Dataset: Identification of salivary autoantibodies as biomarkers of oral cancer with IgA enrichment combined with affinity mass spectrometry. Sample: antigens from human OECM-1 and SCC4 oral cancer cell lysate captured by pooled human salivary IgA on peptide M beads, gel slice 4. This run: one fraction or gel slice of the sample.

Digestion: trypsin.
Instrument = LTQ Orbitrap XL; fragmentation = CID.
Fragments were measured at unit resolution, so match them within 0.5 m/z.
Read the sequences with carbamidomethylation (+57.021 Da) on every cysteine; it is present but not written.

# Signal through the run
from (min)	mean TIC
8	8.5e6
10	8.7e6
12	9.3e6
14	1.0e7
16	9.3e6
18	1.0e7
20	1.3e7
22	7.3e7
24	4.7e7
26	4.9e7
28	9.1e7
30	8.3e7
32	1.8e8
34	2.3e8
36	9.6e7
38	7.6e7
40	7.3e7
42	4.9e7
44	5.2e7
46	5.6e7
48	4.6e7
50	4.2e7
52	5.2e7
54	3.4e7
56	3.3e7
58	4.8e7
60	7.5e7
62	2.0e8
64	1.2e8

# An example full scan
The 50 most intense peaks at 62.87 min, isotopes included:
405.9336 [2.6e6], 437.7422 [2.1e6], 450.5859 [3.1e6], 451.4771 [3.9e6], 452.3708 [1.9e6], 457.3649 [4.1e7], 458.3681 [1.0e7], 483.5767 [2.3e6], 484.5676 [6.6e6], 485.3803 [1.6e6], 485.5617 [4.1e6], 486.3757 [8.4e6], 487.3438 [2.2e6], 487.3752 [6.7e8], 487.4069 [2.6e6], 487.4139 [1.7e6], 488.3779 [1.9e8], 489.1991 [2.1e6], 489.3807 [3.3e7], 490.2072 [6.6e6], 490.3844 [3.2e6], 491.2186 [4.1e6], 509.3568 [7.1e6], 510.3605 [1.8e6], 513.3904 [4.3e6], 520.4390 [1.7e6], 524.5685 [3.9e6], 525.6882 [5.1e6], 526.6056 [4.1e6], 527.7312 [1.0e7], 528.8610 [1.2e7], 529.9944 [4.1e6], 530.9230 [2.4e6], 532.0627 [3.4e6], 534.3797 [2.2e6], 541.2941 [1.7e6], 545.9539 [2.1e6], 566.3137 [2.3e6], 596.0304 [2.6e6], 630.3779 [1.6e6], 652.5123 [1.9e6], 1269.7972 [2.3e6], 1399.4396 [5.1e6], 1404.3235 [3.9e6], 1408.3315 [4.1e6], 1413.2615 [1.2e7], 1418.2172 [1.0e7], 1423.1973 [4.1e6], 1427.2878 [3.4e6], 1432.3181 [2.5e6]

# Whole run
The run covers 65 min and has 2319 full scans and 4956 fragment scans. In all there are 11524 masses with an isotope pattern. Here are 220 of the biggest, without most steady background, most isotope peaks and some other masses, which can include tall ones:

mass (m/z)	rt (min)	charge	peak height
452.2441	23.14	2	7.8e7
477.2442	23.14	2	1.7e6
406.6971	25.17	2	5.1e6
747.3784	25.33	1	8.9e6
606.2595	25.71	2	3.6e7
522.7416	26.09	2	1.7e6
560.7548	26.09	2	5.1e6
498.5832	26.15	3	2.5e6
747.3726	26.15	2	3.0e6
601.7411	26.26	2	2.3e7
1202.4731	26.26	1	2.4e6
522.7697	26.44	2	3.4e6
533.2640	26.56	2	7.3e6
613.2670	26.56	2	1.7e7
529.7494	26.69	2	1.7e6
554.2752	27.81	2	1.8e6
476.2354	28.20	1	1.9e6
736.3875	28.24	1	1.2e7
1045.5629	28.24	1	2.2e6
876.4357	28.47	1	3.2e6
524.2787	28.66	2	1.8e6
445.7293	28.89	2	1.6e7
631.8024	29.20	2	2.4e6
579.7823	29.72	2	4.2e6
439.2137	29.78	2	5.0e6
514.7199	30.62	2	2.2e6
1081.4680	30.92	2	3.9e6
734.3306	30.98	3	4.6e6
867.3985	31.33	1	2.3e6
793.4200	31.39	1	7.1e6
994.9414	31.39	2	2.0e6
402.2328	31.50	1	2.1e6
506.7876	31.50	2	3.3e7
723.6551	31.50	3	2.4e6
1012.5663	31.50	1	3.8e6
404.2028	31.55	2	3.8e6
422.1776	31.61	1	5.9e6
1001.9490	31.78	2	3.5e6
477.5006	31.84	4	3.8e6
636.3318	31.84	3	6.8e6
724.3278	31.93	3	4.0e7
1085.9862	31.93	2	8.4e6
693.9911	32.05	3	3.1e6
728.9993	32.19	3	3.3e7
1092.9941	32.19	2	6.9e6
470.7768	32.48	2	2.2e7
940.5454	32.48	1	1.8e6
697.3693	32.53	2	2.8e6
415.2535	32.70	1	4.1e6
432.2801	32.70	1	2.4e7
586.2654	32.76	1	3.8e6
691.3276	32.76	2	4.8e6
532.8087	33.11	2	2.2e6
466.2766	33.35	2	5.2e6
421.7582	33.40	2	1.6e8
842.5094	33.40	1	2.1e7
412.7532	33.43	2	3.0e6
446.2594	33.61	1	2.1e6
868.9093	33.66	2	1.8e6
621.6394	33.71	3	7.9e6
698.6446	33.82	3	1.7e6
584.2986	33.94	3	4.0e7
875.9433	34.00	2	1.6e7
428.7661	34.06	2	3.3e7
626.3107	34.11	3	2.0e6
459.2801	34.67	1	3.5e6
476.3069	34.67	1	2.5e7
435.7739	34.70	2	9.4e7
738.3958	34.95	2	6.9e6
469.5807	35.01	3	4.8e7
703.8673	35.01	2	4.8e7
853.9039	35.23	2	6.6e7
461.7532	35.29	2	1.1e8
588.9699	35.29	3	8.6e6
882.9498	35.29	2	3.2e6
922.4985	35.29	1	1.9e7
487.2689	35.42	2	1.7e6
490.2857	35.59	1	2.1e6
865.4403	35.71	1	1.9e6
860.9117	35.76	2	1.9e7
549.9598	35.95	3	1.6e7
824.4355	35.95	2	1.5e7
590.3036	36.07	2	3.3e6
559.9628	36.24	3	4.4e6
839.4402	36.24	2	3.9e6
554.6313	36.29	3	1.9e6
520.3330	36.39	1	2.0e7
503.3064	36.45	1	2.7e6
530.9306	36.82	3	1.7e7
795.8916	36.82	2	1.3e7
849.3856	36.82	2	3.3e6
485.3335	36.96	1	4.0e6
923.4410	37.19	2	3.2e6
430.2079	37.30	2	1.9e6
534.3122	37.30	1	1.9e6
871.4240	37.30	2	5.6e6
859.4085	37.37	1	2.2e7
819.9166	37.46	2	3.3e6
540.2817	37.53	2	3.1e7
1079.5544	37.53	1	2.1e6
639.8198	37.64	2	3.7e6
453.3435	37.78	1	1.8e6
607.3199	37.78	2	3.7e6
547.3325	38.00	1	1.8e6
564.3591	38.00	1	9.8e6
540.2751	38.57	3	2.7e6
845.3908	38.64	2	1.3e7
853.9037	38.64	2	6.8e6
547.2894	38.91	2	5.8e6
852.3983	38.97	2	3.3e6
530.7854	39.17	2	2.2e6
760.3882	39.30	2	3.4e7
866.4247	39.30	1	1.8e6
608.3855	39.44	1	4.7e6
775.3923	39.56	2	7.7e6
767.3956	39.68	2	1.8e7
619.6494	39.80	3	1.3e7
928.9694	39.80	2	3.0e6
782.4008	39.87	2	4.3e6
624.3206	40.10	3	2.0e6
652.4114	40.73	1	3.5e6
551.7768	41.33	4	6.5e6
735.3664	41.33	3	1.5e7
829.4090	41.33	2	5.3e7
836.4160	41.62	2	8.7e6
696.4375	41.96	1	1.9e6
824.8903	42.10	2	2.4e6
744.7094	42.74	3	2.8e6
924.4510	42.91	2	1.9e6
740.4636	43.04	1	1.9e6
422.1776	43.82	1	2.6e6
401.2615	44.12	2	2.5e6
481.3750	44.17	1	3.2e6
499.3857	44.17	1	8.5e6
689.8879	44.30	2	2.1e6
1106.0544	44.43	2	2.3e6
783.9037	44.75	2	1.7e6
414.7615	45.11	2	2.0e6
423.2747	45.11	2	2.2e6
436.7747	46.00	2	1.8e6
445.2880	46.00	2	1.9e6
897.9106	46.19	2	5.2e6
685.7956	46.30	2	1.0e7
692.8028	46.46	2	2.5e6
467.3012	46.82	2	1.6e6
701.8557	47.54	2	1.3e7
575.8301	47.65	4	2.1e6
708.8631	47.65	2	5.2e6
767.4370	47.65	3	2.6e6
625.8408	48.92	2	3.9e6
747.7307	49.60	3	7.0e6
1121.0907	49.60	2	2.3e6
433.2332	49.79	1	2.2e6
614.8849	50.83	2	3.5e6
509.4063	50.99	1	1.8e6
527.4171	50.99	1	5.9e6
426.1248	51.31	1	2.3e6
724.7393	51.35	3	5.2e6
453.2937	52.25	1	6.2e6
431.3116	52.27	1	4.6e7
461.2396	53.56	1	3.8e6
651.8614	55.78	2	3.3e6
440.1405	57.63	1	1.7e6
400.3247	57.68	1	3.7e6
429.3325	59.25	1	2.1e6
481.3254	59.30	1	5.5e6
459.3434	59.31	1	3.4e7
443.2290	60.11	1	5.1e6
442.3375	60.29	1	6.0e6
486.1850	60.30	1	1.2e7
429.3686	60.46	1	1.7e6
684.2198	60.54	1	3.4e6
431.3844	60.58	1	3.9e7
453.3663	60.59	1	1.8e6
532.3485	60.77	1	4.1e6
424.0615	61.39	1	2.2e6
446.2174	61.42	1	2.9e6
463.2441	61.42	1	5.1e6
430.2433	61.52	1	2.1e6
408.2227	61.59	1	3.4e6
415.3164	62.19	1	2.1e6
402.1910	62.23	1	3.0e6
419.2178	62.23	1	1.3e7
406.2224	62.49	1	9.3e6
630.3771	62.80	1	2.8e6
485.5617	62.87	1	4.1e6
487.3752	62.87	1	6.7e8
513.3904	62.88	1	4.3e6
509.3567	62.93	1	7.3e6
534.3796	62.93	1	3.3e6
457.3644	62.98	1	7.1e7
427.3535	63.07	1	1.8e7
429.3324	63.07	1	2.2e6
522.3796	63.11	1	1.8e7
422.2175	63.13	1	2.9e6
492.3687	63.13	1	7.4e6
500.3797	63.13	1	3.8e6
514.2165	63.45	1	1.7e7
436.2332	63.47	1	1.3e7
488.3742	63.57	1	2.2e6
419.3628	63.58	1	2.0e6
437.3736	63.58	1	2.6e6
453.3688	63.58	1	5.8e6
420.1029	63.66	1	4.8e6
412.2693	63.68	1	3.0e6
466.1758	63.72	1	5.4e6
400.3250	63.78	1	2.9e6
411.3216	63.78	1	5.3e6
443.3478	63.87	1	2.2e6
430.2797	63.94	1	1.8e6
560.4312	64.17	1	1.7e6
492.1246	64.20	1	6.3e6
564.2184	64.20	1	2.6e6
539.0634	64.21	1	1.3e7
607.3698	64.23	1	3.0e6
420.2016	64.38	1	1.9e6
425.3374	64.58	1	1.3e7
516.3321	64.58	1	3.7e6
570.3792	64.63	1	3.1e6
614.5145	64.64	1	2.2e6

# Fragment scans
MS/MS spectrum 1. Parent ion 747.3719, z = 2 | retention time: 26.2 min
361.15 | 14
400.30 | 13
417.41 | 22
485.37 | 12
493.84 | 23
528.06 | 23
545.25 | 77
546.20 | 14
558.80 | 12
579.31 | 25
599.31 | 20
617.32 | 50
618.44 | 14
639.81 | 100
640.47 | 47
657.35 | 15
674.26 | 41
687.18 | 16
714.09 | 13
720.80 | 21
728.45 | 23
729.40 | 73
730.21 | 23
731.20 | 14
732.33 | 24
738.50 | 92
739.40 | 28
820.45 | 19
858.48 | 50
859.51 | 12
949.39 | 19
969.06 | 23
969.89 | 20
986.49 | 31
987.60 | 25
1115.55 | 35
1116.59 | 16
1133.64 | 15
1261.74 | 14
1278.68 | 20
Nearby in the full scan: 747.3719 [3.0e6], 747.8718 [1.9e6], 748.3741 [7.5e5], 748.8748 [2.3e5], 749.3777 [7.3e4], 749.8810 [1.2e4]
Labelled peaks:
* 545.25 = y4
* 674.26 = y5
* 858.48 = y7
* 986.49 = y8
* 493.84 = y8(2+)
* 1115.55 = y9
* 1278.68 = y10
* 639.81 = y10(2+)
* 820.45 = b7
* 949.39 = b8
* 400.30 = y3-17
* 657.35 = y5-17
* 361.15 = b3-18
* 732.33 = b6-17
* 738.50 = precursor-18(2+)
* 546.20 = y4 M+1
* 859.51 = y7 M+1
* 1116.59 = y9 M+1
What it could be:
  SQYEQLAEQNRK (99%)
Protein: Keratin, type I cytoskeletal 10 (KRT10, P13645) (or a close relative), a common contaminant

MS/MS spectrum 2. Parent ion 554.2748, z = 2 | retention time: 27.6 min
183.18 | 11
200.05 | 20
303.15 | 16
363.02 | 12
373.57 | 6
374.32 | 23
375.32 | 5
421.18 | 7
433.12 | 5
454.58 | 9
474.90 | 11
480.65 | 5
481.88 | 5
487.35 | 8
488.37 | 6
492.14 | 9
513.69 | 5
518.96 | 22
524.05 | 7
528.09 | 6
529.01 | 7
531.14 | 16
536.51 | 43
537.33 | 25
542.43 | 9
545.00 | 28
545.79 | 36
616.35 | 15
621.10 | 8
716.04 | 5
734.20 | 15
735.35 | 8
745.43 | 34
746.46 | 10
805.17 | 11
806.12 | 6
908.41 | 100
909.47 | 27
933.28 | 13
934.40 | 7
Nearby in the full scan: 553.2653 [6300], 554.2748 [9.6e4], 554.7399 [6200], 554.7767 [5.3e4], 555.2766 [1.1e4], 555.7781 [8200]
Labelled peaks:
* 303.15 = y2
* 374.32 = y3
* 487.35 = y4
* 616.35 = y5
* 745.43 = y6
* 908.41 = y7
* 454.58 = y7(2+)
* 518.96 = y8(2+)
* 200.05 = b2
* 363.02 = b3
* 492.14 = b4
* 621.10 = b5
* 734.20 = b6
* 805.17 = b7
* 933.28 = b8
* 183.18 = b2-17
* 545.00 = precursor-18(2+)
* 375.32 = y3 M+1
* 735.35 = b6 M+1
* 746.46 = y6 M+1
* 806.12 = b7 M+1
* 909.47 = y7 M+1
* 934.40 = b8 M+1
What it could be:
  AQYEEIAQR (99%)
Protein: Keratin, type II cytoskeletal 2 epidermal (KRT2, P35908) (or a close relative), a common contaminant

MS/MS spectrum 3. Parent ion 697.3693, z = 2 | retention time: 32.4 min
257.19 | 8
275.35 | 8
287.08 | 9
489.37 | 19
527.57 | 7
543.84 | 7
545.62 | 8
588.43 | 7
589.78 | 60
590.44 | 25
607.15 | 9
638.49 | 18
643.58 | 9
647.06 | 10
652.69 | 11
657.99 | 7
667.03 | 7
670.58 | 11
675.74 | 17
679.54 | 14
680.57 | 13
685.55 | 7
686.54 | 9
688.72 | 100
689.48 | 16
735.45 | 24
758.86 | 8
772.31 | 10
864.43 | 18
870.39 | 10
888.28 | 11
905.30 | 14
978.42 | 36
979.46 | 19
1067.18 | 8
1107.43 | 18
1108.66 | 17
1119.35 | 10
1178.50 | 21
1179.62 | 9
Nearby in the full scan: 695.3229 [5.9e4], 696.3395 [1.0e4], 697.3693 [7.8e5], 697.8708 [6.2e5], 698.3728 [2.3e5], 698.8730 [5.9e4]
Labelled peaks:
* 275.35 = y2
* 489.37 = y4
* 588.43 = y5
* 735.45 = y6
* 864.43 = y7
* 978.42 = y8
* 1107.43 = y9
* 1178.50 = y10
* 589.78 = y10(2+)
* 647.06 = y11(2+)
* 287.08 = b3
* 905.30 = b8
* 1119.35 = b10
* 257.19 = y2-18
* 888.28 = b8-17
* 688.72 = precursor-18(2+)
* 979.46 = y8 M+1
* 1179.62 = y10 M+1
What it could be:
  TNAENEFVTIKK (99%)
Protein: Keratin, type II cytoskeletal 1 (KRT1, P04264) (or a close relative), a common contaminant

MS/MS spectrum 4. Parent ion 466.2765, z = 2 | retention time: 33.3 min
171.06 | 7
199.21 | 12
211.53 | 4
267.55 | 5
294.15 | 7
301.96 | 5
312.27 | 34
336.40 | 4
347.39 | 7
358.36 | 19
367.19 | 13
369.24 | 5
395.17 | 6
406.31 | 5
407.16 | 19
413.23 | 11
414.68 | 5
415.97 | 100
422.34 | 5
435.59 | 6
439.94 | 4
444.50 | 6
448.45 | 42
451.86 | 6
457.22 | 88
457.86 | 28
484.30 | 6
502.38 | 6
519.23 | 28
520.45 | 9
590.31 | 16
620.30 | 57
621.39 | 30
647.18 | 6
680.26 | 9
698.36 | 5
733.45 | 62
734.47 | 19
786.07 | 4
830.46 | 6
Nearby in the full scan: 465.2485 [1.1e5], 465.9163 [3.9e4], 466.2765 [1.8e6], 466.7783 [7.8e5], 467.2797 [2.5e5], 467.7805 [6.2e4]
Labelled peaks:
* 347.39 = y3
* 448.45 = y4
* 519.23 = y5
* 620.30 = y6
* 733.45 = y7
* 367.19 = y7(2+)
* 830.46 = y8
* 415.97 = y8(2+)
* 199.21 = b2
* 312.27 = b3
* 413.23 = b4
* 484.30 = b5
* 698.36 = b7
* 502.38 = y5-17
* 358.36 = y7-18(2+)
* 294.15 = b3-18
* 395.17 = b4-18
* 680.26 = b7-18
* 171.06 = a2
* 457.22 = precursor-18(2+)
* 621.39 = y6 M+1
* 734.47 = y7 M+1
What it could be:
  TPLTATLSK (99%)
Protein: Immunoglobulin heavy constant alpha 1 (IGHA1, P01876)

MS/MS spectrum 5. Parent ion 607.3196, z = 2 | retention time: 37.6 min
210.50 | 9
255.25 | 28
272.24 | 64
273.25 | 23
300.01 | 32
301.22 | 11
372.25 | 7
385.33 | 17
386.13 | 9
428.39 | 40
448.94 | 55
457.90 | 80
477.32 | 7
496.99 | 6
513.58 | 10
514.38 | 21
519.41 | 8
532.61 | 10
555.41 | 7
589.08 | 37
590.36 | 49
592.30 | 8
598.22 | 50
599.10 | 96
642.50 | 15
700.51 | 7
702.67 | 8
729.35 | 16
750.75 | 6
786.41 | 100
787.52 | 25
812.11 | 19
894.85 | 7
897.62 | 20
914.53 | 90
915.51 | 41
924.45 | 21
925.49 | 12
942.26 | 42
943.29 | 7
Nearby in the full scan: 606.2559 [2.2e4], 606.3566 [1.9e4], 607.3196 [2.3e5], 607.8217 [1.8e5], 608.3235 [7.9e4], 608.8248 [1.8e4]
Labelled peaks:
* 385.33 = y3
* 514.38 = y4
* 642.50 = y5
* 729.35 = y6
* 786.41 = y7
* 914.53 = y8
* 457.90 = y8(2+)
* 300.01 = b2
* 428.39 = b3
* 700.51 = b6
* 255.25 = y2-17
* 897.62 = y8-17
* 555.41 = b5-17
* 924.45 = b8-18
* 272.24 = y2 or a2
* 598.22 = precursor-18(2+)
* 787.52 = y7 M+1
* 915.51 = y8 M+1
What it could be:
  WLQGSQELPR (99%)
Protein: Immunoglobulin alpha-2 heavy chain (P0DOX2) (or a close relative)

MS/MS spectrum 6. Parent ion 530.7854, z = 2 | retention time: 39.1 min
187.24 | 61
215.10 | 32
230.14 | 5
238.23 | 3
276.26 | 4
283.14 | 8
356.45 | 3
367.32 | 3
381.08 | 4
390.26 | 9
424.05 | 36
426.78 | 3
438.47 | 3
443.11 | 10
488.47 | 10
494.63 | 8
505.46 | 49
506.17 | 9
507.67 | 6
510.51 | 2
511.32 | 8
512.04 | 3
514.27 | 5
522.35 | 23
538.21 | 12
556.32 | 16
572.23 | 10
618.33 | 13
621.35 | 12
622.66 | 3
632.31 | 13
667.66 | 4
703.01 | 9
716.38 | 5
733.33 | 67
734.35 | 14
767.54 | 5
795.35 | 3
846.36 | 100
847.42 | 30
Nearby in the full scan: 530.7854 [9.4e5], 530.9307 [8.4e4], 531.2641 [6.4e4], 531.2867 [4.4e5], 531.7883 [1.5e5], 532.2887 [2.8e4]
Labelled peaks:
* 276.26 = y2
* 390.26 = y3
* 505.46 = y4
* 618.33 = y5
* 733.33 = y6
* 367.32 = y6(2+)
* 846.36 = y7
* 424.05 = y7(2+)
* 215.10 = b2
* 443.11 = b4
* 556.32 = b5
* 716.38 = y6-17
* 538.21 = b5-18
* 187.24 = a2
* 734.35 = y6 M+1
* 847.42 = y7 M+1
What it could be:
  TLLDIDNTR (99%)
Protein: Keratin, type I cytoskeletal 9 (KRT9, P35527) (or a close relative), a common contaminant

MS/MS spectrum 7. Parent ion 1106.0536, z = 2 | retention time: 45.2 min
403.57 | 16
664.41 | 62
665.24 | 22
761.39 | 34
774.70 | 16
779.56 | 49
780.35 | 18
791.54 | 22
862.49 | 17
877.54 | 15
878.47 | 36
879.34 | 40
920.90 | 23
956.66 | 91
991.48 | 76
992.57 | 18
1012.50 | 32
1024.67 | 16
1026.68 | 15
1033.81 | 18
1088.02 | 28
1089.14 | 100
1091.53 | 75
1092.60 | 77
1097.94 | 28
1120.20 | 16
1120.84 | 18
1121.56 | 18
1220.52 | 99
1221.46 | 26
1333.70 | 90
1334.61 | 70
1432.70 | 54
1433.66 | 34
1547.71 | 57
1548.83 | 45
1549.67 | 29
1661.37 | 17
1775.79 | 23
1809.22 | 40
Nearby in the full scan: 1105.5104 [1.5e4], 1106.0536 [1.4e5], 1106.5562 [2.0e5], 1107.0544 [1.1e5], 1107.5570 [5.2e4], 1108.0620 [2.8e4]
Labelled peaks:
* 791.54 = y7
* 1091.53 = y10
* 1220.52 = y11
* 1333.70 = y12
* 1432.70 = y13
* 1547.71 = y14
* 774.70 = y14(2+)
* 956.66 = y17(2+)
* 664.41 = b6
* 779.56 = b7
* 878.47 = b8
* 991.48 = b9
* 1120.84 = b10
* 761.39 = b7-18
* 1097.94 = precursor-17(2+)
* 665.24 = b6 M+1
* 992.57 = b9 M+1
* 1221.46 = y11 M+1
* 1334.61 = y12 M+1
* 1433.66 = y13 M+1
What it could be:
  LGEHNIDVLEGNEQFINAAK (99%)
Protein: Trypsin (P00761, Sus scrofa), a common contaminant

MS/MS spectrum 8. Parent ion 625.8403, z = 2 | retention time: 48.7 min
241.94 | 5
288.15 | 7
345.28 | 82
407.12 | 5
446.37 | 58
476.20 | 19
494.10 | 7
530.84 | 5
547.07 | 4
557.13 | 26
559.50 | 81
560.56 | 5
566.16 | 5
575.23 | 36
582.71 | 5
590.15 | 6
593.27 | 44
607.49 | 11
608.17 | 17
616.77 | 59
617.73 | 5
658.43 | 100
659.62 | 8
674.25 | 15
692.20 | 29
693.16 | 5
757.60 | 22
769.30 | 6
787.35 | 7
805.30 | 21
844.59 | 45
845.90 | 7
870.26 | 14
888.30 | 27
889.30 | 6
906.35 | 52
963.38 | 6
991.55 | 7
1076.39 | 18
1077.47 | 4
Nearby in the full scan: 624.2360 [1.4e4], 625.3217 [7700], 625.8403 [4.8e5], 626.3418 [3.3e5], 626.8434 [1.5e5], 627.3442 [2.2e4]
Labelled peaks:
* 288.15 = y2
* 345.28 = y3
* 446.37 = y4
* 559.50 = y5
* 658.43 = y6
* 757.60 = y7
* 844.59 = y8
* 991.55 = y9
* 407.12 = b4
* 494.10 = b5
* 593.27 = b6
* 692.20 = b7
* 805.30 = b8
* 906.35 = b9
* 963.38 = b10
* 1076.39 = b11
* 530.84 = y10-18(2+)
* 241.94 = b3-18
* 476.20 = b5-18
* 575.23 = b6-18
* 674.25 = b7-18
* 787.35 = b8-18
* 888.30 = b9-18
* 616.77 = precursor-18(2+)
* 560.56 = y5 M+1
* 659.62 = y6 M+1
* 693.16 = b7 M+1
* 889.30 = b9-18 M+1
* 1077.47 = b11 M+1
What it could be:
  DGSFSVVITGLR (99%)
Protein: Polymeric immunoglobulin receptor (PIGR, P01833)

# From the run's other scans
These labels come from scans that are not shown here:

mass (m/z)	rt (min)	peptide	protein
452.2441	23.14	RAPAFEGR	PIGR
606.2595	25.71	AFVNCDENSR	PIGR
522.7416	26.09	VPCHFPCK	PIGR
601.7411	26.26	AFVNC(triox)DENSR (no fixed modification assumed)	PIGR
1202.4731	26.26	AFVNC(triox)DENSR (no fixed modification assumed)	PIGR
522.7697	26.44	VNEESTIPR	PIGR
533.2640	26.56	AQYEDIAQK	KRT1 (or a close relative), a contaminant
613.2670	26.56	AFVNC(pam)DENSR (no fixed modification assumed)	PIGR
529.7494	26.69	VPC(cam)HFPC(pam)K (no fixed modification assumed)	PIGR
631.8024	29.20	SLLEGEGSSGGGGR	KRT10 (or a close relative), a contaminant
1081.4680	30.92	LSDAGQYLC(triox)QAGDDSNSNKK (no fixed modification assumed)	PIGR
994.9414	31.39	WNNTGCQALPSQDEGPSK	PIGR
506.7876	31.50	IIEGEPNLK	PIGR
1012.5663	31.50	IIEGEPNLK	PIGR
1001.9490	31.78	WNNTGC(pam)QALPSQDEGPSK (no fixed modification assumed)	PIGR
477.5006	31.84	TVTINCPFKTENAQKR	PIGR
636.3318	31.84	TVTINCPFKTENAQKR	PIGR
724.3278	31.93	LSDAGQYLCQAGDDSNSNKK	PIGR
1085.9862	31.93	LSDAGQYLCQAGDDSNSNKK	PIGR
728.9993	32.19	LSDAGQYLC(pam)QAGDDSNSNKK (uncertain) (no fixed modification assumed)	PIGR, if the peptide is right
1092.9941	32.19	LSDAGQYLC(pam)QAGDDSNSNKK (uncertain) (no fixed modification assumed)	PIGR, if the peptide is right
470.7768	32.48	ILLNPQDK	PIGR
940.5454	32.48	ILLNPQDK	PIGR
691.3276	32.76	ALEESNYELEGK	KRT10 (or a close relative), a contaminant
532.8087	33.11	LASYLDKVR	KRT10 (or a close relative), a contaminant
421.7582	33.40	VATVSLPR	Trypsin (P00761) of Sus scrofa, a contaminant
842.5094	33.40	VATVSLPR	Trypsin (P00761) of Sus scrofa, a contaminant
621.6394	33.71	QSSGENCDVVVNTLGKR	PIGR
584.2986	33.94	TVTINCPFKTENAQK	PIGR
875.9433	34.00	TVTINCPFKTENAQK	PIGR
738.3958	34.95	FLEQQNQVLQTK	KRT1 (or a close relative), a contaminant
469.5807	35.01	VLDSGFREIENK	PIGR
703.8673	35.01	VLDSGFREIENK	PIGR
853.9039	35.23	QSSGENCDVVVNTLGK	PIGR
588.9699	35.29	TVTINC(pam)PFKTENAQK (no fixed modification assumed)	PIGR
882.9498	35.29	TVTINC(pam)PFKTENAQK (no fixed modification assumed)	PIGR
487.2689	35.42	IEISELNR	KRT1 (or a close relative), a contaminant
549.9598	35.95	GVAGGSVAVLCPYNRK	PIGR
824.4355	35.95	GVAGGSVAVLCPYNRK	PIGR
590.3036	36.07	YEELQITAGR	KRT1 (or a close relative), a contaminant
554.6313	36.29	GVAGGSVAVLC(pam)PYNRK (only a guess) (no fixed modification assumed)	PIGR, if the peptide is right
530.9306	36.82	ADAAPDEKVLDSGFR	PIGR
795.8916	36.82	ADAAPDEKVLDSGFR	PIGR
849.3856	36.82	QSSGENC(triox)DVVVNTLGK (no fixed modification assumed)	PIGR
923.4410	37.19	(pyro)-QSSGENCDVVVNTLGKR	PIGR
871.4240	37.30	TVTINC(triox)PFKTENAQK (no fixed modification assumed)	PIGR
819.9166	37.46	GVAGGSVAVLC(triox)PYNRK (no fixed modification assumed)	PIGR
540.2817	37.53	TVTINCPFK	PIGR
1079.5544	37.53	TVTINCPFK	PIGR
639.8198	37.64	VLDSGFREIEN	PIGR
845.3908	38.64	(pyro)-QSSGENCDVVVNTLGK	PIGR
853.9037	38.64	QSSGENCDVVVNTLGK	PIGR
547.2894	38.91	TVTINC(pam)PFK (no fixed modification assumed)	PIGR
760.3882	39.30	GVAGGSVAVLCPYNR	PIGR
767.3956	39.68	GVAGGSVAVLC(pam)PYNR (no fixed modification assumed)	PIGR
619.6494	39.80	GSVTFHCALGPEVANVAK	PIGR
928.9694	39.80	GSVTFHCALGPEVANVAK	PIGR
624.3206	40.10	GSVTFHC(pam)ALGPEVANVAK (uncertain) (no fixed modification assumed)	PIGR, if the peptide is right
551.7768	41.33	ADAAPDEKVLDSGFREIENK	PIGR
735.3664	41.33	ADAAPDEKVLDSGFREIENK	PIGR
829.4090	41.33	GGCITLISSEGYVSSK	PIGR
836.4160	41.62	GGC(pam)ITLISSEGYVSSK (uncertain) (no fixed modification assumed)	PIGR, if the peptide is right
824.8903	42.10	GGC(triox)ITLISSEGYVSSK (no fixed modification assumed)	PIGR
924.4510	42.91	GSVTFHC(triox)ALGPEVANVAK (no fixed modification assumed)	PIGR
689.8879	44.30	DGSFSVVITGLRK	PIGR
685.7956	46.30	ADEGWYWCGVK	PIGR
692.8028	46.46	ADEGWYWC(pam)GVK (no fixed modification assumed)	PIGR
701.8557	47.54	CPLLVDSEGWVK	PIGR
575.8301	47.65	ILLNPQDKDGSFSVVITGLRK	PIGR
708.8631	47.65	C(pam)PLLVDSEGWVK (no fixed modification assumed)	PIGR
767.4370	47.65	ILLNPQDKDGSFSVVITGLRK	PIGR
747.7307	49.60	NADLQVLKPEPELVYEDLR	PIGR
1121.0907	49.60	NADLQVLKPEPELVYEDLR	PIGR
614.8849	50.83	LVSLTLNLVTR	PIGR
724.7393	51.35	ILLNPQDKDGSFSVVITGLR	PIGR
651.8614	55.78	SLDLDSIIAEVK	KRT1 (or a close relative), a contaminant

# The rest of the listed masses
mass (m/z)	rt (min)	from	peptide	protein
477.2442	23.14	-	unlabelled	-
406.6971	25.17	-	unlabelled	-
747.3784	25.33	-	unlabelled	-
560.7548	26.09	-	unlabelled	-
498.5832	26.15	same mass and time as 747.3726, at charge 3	SQYEQLAEQNRK	KRT10 (or a close relative), a contaminant
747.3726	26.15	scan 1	SQYEQLAEQNRK	KRT10 (or a close relative), a contaminant
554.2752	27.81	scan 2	AQYEEIAQR	KRT2 (or a close relative), a contaminant
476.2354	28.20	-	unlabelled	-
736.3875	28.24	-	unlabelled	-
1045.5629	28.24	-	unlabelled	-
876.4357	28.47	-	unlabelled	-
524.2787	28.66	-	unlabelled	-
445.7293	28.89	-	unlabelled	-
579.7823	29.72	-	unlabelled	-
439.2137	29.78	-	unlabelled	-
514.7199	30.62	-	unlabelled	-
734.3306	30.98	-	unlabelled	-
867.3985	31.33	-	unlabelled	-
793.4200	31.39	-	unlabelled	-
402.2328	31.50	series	probably a PEG-type polymer or detergent, one of a series 44.026 Da apart in neutral mass	-
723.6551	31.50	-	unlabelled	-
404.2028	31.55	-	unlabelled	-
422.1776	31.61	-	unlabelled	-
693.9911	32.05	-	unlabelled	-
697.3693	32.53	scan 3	TNAENEFVTIKK	KRT1 (or a close relative), a contaminant
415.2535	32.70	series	probably a PEG-type polymer or detergent, one of a series 44.026 Da apart in neutral mass	-
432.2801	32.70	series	probably a PEG-type polymer or detergent, one of a series 44.026 Da apart in neutral mass	-
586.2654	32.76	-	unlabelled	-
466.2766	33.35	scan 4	TPLTATLSK	IGHA1
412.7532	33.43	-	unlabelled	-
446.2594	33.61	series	probably a PEG-type polymer or detergent, one of a series 44.026 Da apart in neutral mass	-
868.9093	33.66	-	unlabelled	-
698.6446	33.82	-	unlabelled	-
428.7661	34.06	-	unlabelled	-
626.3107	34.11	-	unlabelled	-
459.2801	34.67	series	probably a PEG-type polymer or detergent, one of a series 44.026 Da apart in neutral mass	-
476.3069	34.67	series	probably a PEG-type polymer or detergent, one of a series 44.026 Da apart in neutral mass	-
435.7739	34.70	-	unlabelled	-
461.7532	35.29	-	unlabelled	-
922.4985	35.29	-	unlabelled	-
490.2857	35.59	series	probably a PEG-type polymer or detergent, one of a series 44.026 Da apart in neutral mass	-
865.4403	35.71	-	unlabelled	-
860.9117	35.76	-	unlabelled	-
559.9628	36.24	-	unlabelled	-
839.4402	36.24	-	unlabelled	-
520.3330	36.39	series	probably a PEG-type polymer or detergent, one of a series 44.026 Da apart in neutral mass	-
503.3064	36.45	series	probably a PEG-type polymer or detergent, one of a series 44.026 Da apart in neutral mass	-
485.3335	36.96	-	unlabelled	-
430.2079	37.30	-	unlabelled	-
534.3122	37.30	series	probably a PEG-type polymer or detergent, one of a series 44.026 Da apart in neutral mass	-
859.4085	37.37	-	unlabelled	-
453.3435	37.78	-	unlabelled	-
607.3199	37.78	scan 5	WLQGSQELPR	Immunoglobulin alpha-2 heavy chain (P0DOX2) (or a close relative)
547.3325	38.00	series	probably a PEG-type polymer or detergent, one of a series 44.026 Da apart in neutral mass	-
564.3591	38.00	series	probably a PEG-type polymer or detergent, one of a series 44.026 Da apart in neutral mass	-
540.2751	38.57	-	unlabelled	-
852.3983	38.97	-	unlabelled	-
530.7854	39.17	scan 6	TLLDIDNTR	KRT9 (or a close relative), a contaminant
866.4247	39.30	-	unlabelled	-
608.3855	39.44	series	probably a PEG-type polymer or detergent, one of a series 44.026 Da apart in neutral mass	-
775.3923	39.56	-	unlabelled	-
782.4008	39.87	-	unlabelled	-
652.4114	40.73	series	probably a PEG-type polymer or detergent, one of a series 44.026 Da apart in neutral mass	-
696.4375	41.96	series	probably a PEG-type polymer or detergent, one of a series 44.026 Da apart in neutral mass	-
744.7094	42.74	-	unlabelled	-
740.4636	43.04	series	probably a PEG-type polymer or detergent, one of a series 44.026 Da apart in neutral mass	-
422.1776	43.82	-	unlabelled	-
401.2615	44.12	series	probably a PEG-type polymer or detergent, one of a series 44.026 Da apart in neutral mass	-
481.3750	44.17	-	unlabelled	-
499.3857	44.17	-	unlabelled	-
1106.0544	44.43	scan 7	LGEHNIDVLEGNEQFINAAK	Trypsin (P00761) of Sus scrofa, a contaminant
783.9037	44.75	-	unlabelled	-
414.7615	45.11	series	probably a PEG-type polymer or detergent, one of a series 44.026 Da apart in neutral mass	-
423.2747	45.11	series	probably a PEG-type polymer or detergent, one of a series 44.026 Da apart in neutral mass	-
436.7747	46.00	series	probably a PEG-type polymer or detergent, one of a series 44.026 Da apart in neutral mass	-
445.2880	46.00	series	probably a PEG-type polymer or detergent, one of a series 44.026 Da apart in neutral mass	-
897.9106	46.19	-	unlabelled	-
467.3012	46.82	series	probably a PEG-type polymer or detergent, one of a series 44.026 Da apart in neutral mass	-
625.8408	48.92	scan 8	DGSFSVVITGLR	PIGR
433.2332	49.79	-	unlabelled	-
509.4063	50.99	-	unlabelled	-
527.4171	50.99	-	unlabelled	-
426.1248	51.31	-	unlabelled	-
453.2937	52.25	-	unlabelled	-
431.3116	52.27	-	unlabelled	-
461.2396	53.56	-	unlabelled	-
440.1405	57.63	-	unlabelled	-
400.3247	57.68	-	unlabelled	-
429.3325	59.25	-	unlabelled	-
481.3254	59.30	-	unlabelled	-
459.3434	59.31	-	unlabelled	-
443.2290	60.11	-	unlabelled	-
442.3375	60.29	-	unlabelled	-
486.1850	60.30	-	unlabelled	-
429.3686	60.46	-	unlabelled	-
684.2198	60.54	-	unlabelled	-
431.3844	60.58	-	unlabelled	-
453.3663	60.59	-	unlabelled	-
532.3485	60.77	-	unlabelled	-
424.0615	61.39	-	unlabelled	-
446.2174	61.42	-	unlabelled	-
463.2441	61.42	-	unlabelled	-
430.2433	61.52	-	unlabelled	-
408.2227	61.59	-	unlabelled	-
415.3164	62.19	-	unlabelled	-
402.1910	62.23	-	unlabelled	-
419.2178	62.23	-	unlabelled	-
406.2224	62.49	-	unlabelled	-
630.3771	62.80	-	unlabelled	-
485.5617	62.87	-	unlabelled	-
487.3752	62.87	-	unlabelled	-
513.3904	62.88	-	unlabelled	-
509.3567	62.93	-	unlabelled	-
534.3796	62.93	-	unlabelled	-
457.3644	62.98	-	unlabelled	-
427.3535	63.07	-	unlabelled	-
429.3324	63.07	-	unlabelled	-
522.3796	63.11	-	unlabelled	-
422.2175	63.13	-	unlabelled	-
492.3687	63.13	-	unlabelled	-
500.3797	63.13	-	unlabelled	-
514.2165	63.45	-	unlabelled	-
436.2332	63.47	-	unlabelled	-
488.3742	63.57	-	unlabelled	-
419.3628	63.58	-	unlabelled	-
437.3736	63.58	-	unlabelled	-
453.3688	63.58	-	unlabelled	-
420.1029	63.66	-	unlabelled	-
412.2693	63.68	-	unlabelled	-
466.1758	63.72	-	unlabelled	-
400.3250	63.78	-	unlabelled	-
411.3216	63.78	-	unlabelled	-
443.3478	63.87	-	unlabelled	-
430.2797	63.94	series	probably a PEG-type polymer or detergent, one of a series 44.026 Da apart in neutral mass	-
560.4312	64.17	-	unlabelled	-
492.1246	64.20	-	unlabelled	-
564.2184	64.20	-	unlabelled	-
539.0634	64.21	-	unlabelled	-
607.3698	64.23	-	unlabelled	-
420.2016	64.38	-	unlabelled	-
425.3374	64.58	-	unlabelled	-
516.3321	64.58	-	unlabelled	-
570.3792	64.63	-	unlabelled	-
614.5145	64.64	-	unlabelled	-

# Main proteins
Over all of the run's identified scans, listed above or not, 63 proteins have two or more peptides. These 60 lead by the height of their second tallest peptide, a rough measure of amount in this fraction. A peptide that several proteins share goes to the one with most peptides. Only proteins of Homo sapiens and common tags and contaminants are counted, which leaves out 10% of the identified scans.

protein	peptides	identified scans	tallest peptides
Polymeric immunoglobulin receptor (PIGR, P01833)	84	833	1.1e8 7.8e7 6.6e7
Trypsin (P00761, Sus scrofa), a common contaminant	12	70	1.6e8 6.1e7 6.8e6
Keratin, type II cytoskeletal 1 (KRT1, P04264), a common contaminant	40	114	7.3e6 6.9e6 5.0e6
Immunoglobulin heavy constant alpha 1 (IGHA1, P01876)	5	24	5.2e6 4.2e6 1.3e6
Keratin, type I cytoskeletal 10 (KRT10, P13645), a common contaminant	25	71	4.8e6 3.2e6 3.0e6
Keratin, type I cytoskeletal 9 (KRT9, P35527), a common contaminant	14	42	2.2e6 1.9e6 1.7e6
Keratin, type II cytoskeletal 2 epidermal (KRT2, P35908), a common contaminant	27	56	1.8e6 1.1e6 8.8e5
Heat shock protein HSP 90-beta (HSP90AB1, P08238)	15	32	1.1e6 8.0e5 7.1e5
Immunoglobulin alpha-2 heavy chain (P0DOX2)	9	18	3.7e6 6.5e5 6.4e5
Actin, cytoplasmic 2 (ACTG1, P63261) (or a close relative)	11	22	9.1e5 5.1e5 4.9e5
Elongation factor 2 (EEF2, P13639)	14	24	5.0e5 4.7e5 3.7e5
Keratin, type II cytoskeletal 5 (KRT5, P13647), a common contaminant	11	18	6.7e5 4.7e5 4.4e5
Keratin, type I cytoskeletal 14 (KRT14, P02533), a common contaminant	13	24	4.4e5 4.3e5 3.4e5
BPI fold-containing family B member 2 (BPIFB2, Q8N4F0)	6	13	2.6e5 2.5e5 2.1e5
Transferrin receptor protein 1 (TFRC, P02786)	9	15	2.6e5 2.3e5 1.5e5
Immunoglobulin heavy constant mu (IGHM, P01871)	7	12	4.5e5 1.9e5 1.4e5
Alpha-S1-casein (CSN1S1, P02662, Bos taurus), a common contaminant	5	10	2.1e5 1.9e5 1.8e5
Amino acid transporter heavy chain SLC3A2 (SLC3A2, P08195)	9	16	2.4e5 1.8e5 1.7e5
Carbonic anhydrase 6 (CA6, P23280)	2	4	2.5e5 1.6e5
Phospholipid transfer protein (PLTP, P55058)	2	4	2.6e5 1.6e5
26S proteasome non-ATPase regulatory subunit 2 (PSMD2, Q13200)	5	11	1.8e5 1.4e5 6.6e4
Heat shock protein HSP 90-alpha (HSP90AA1, P07900)	4	7	2.1e5 1.4e5 1.3e5
Immunoglobulin J chain (JCHAIN, P01591)	2	4	7.1e5 1.3e5
Immunoglobulin lambda constant 2 (IGLC2, P0DOY2) (or a close relative)	3	12	1.5e6 1.2e5 4.6e4
Galectin-3-binding protein (LGALS3BP, Q08380)	5	11	1.4e5 1.2e5 4.2e4
Beta-lactoglobulin (LGB, P02754, Bos taurus), a common contaminant	4	7	1.9e5 1.2e5 5.7e4
Lactotransferrin (LTF, P02788)	6	10	1.2e5 1.1e5 1.0e5
Keratin, type I cytoskeletal 16 (KRT16, P08779), a common contaminant	5	8	2.0e5 1.1e5 5.4e4
Kappa-casein (CSN3, P02668, Bos taurus), a common contaminant	2	4	5.3e5 1.1e5
Immunoglobulin kappa light chain (P0DOX7) (or a close relative)	5	15	2.0e5 1.0e5 6.2e4
Ezrin (EZR, P15311)	8	14	1.0e5 9.3e4 8.2e4
Mucin-5B (MUC5B, Q9HC84)	3	4	1.1e5 9.1e4 4.5e4
Alpha-S2-casein (CSN1S2, P02663, Bos taurus), a common contaminant	4	6	4.2e5 7.5e4 7.4e4
Immunoglobulin lambda-1 light chain (P0DOX8) (or a close relative)	3	9	3.9e5 7.1e4 4.9e4
DNA replication licensing factor MCM5 (MCM5, P33992)	3	4	7.4e4 6.9e4 0
Albumin (ALB, P02768)	6	9	8.9e4 6.5e4 6.1e4
Heterogeneous nuclear ribonucleoprotein U (HNRNPU, Q00839)	2	4	1.0e5 6.1e4
Protein AMBP (AMBP, P02760)	3	8	3.2e5 6.0e4 1.7e4
MICOS complex subunit MIC60 (IMMT, Q16891)	4	5	6.2e4 5.3e4 3.2e4
Keratin, type II cytoskeletal 6A (KRT6A, P02538) (or a close relative), a common contaminant	3	3	1.1e5 5.3e4 3.6e4
C-1-tetrahydrofolate synthase, cytoplasmic (MTHFD1, P11586)	2	3	6.8e4 5.3e4
Splicing factor, proline- and glutamine-rich (SFPQ, P23246)	4	7	1.4e5 5.2e4 0
Nucleolin (NCL, P19338)	2	3	8.0e4 4.9e4
Gelsolin (GSN, P06396)	4	6	5.0e4 4.8e4 3.4e4
Alpha-actinin-1 (ACTN1, P12814)	2	3	6.4e4 4.6e4
Clathrin heavy chain 1 (CLTC, Q00610)	2	3	6.0e4 4.5e4
Endoplasmin (HSP90B1, P14625)	2	2	8.5e4 4.0e4
Importin subunit beta-1 (KPNB1, Q14974)	2	3	4.3e4 3.2e4
X-ray repair cross-complementing protein 5 (XRCC5, P13010)	2	3	4.4e4 3.1e4
Glycogen phosphorylase, liver form (PYGL, P06737)	2	3	1.5e5 3.0e4
Hornerin (HRNR, Q86YZ3), a common contaminant	3	8	1.0e5 2.9e4 9500
Coatomer subunit beta' (COPB2, P35606)	6	8	7.1e4 2.5e4 0
Junction plakoglobin (JUP, P14923)	3	4	5.4e4 2.1e4 0
Desmoglein-1 (DSG1, Q02413), a common contaminant	3	3	4.4e4 1.7e4 0
Transketolase (TKT, P29401)	2	4	3.3e4 9800
Threonine--tRNA ligase 1, cytoplasmic (TARS1, P26639)	3	6	5.5e4 0 0
ATP-dependent RNA helicase DDX1 (DDX1, Q92499)	3	4	0 0 0
ATP-dependent 6-phosphofructokinase, platelet type (PFKP, Q01813)	2	4	3.6e4 0
Basal cell adhesion molecule (BCAM, P50895)	2	4	0 0
Nucleolar RNA helicase 2 (DDX21, Q9NR30)	3	3	3.0e4 0 0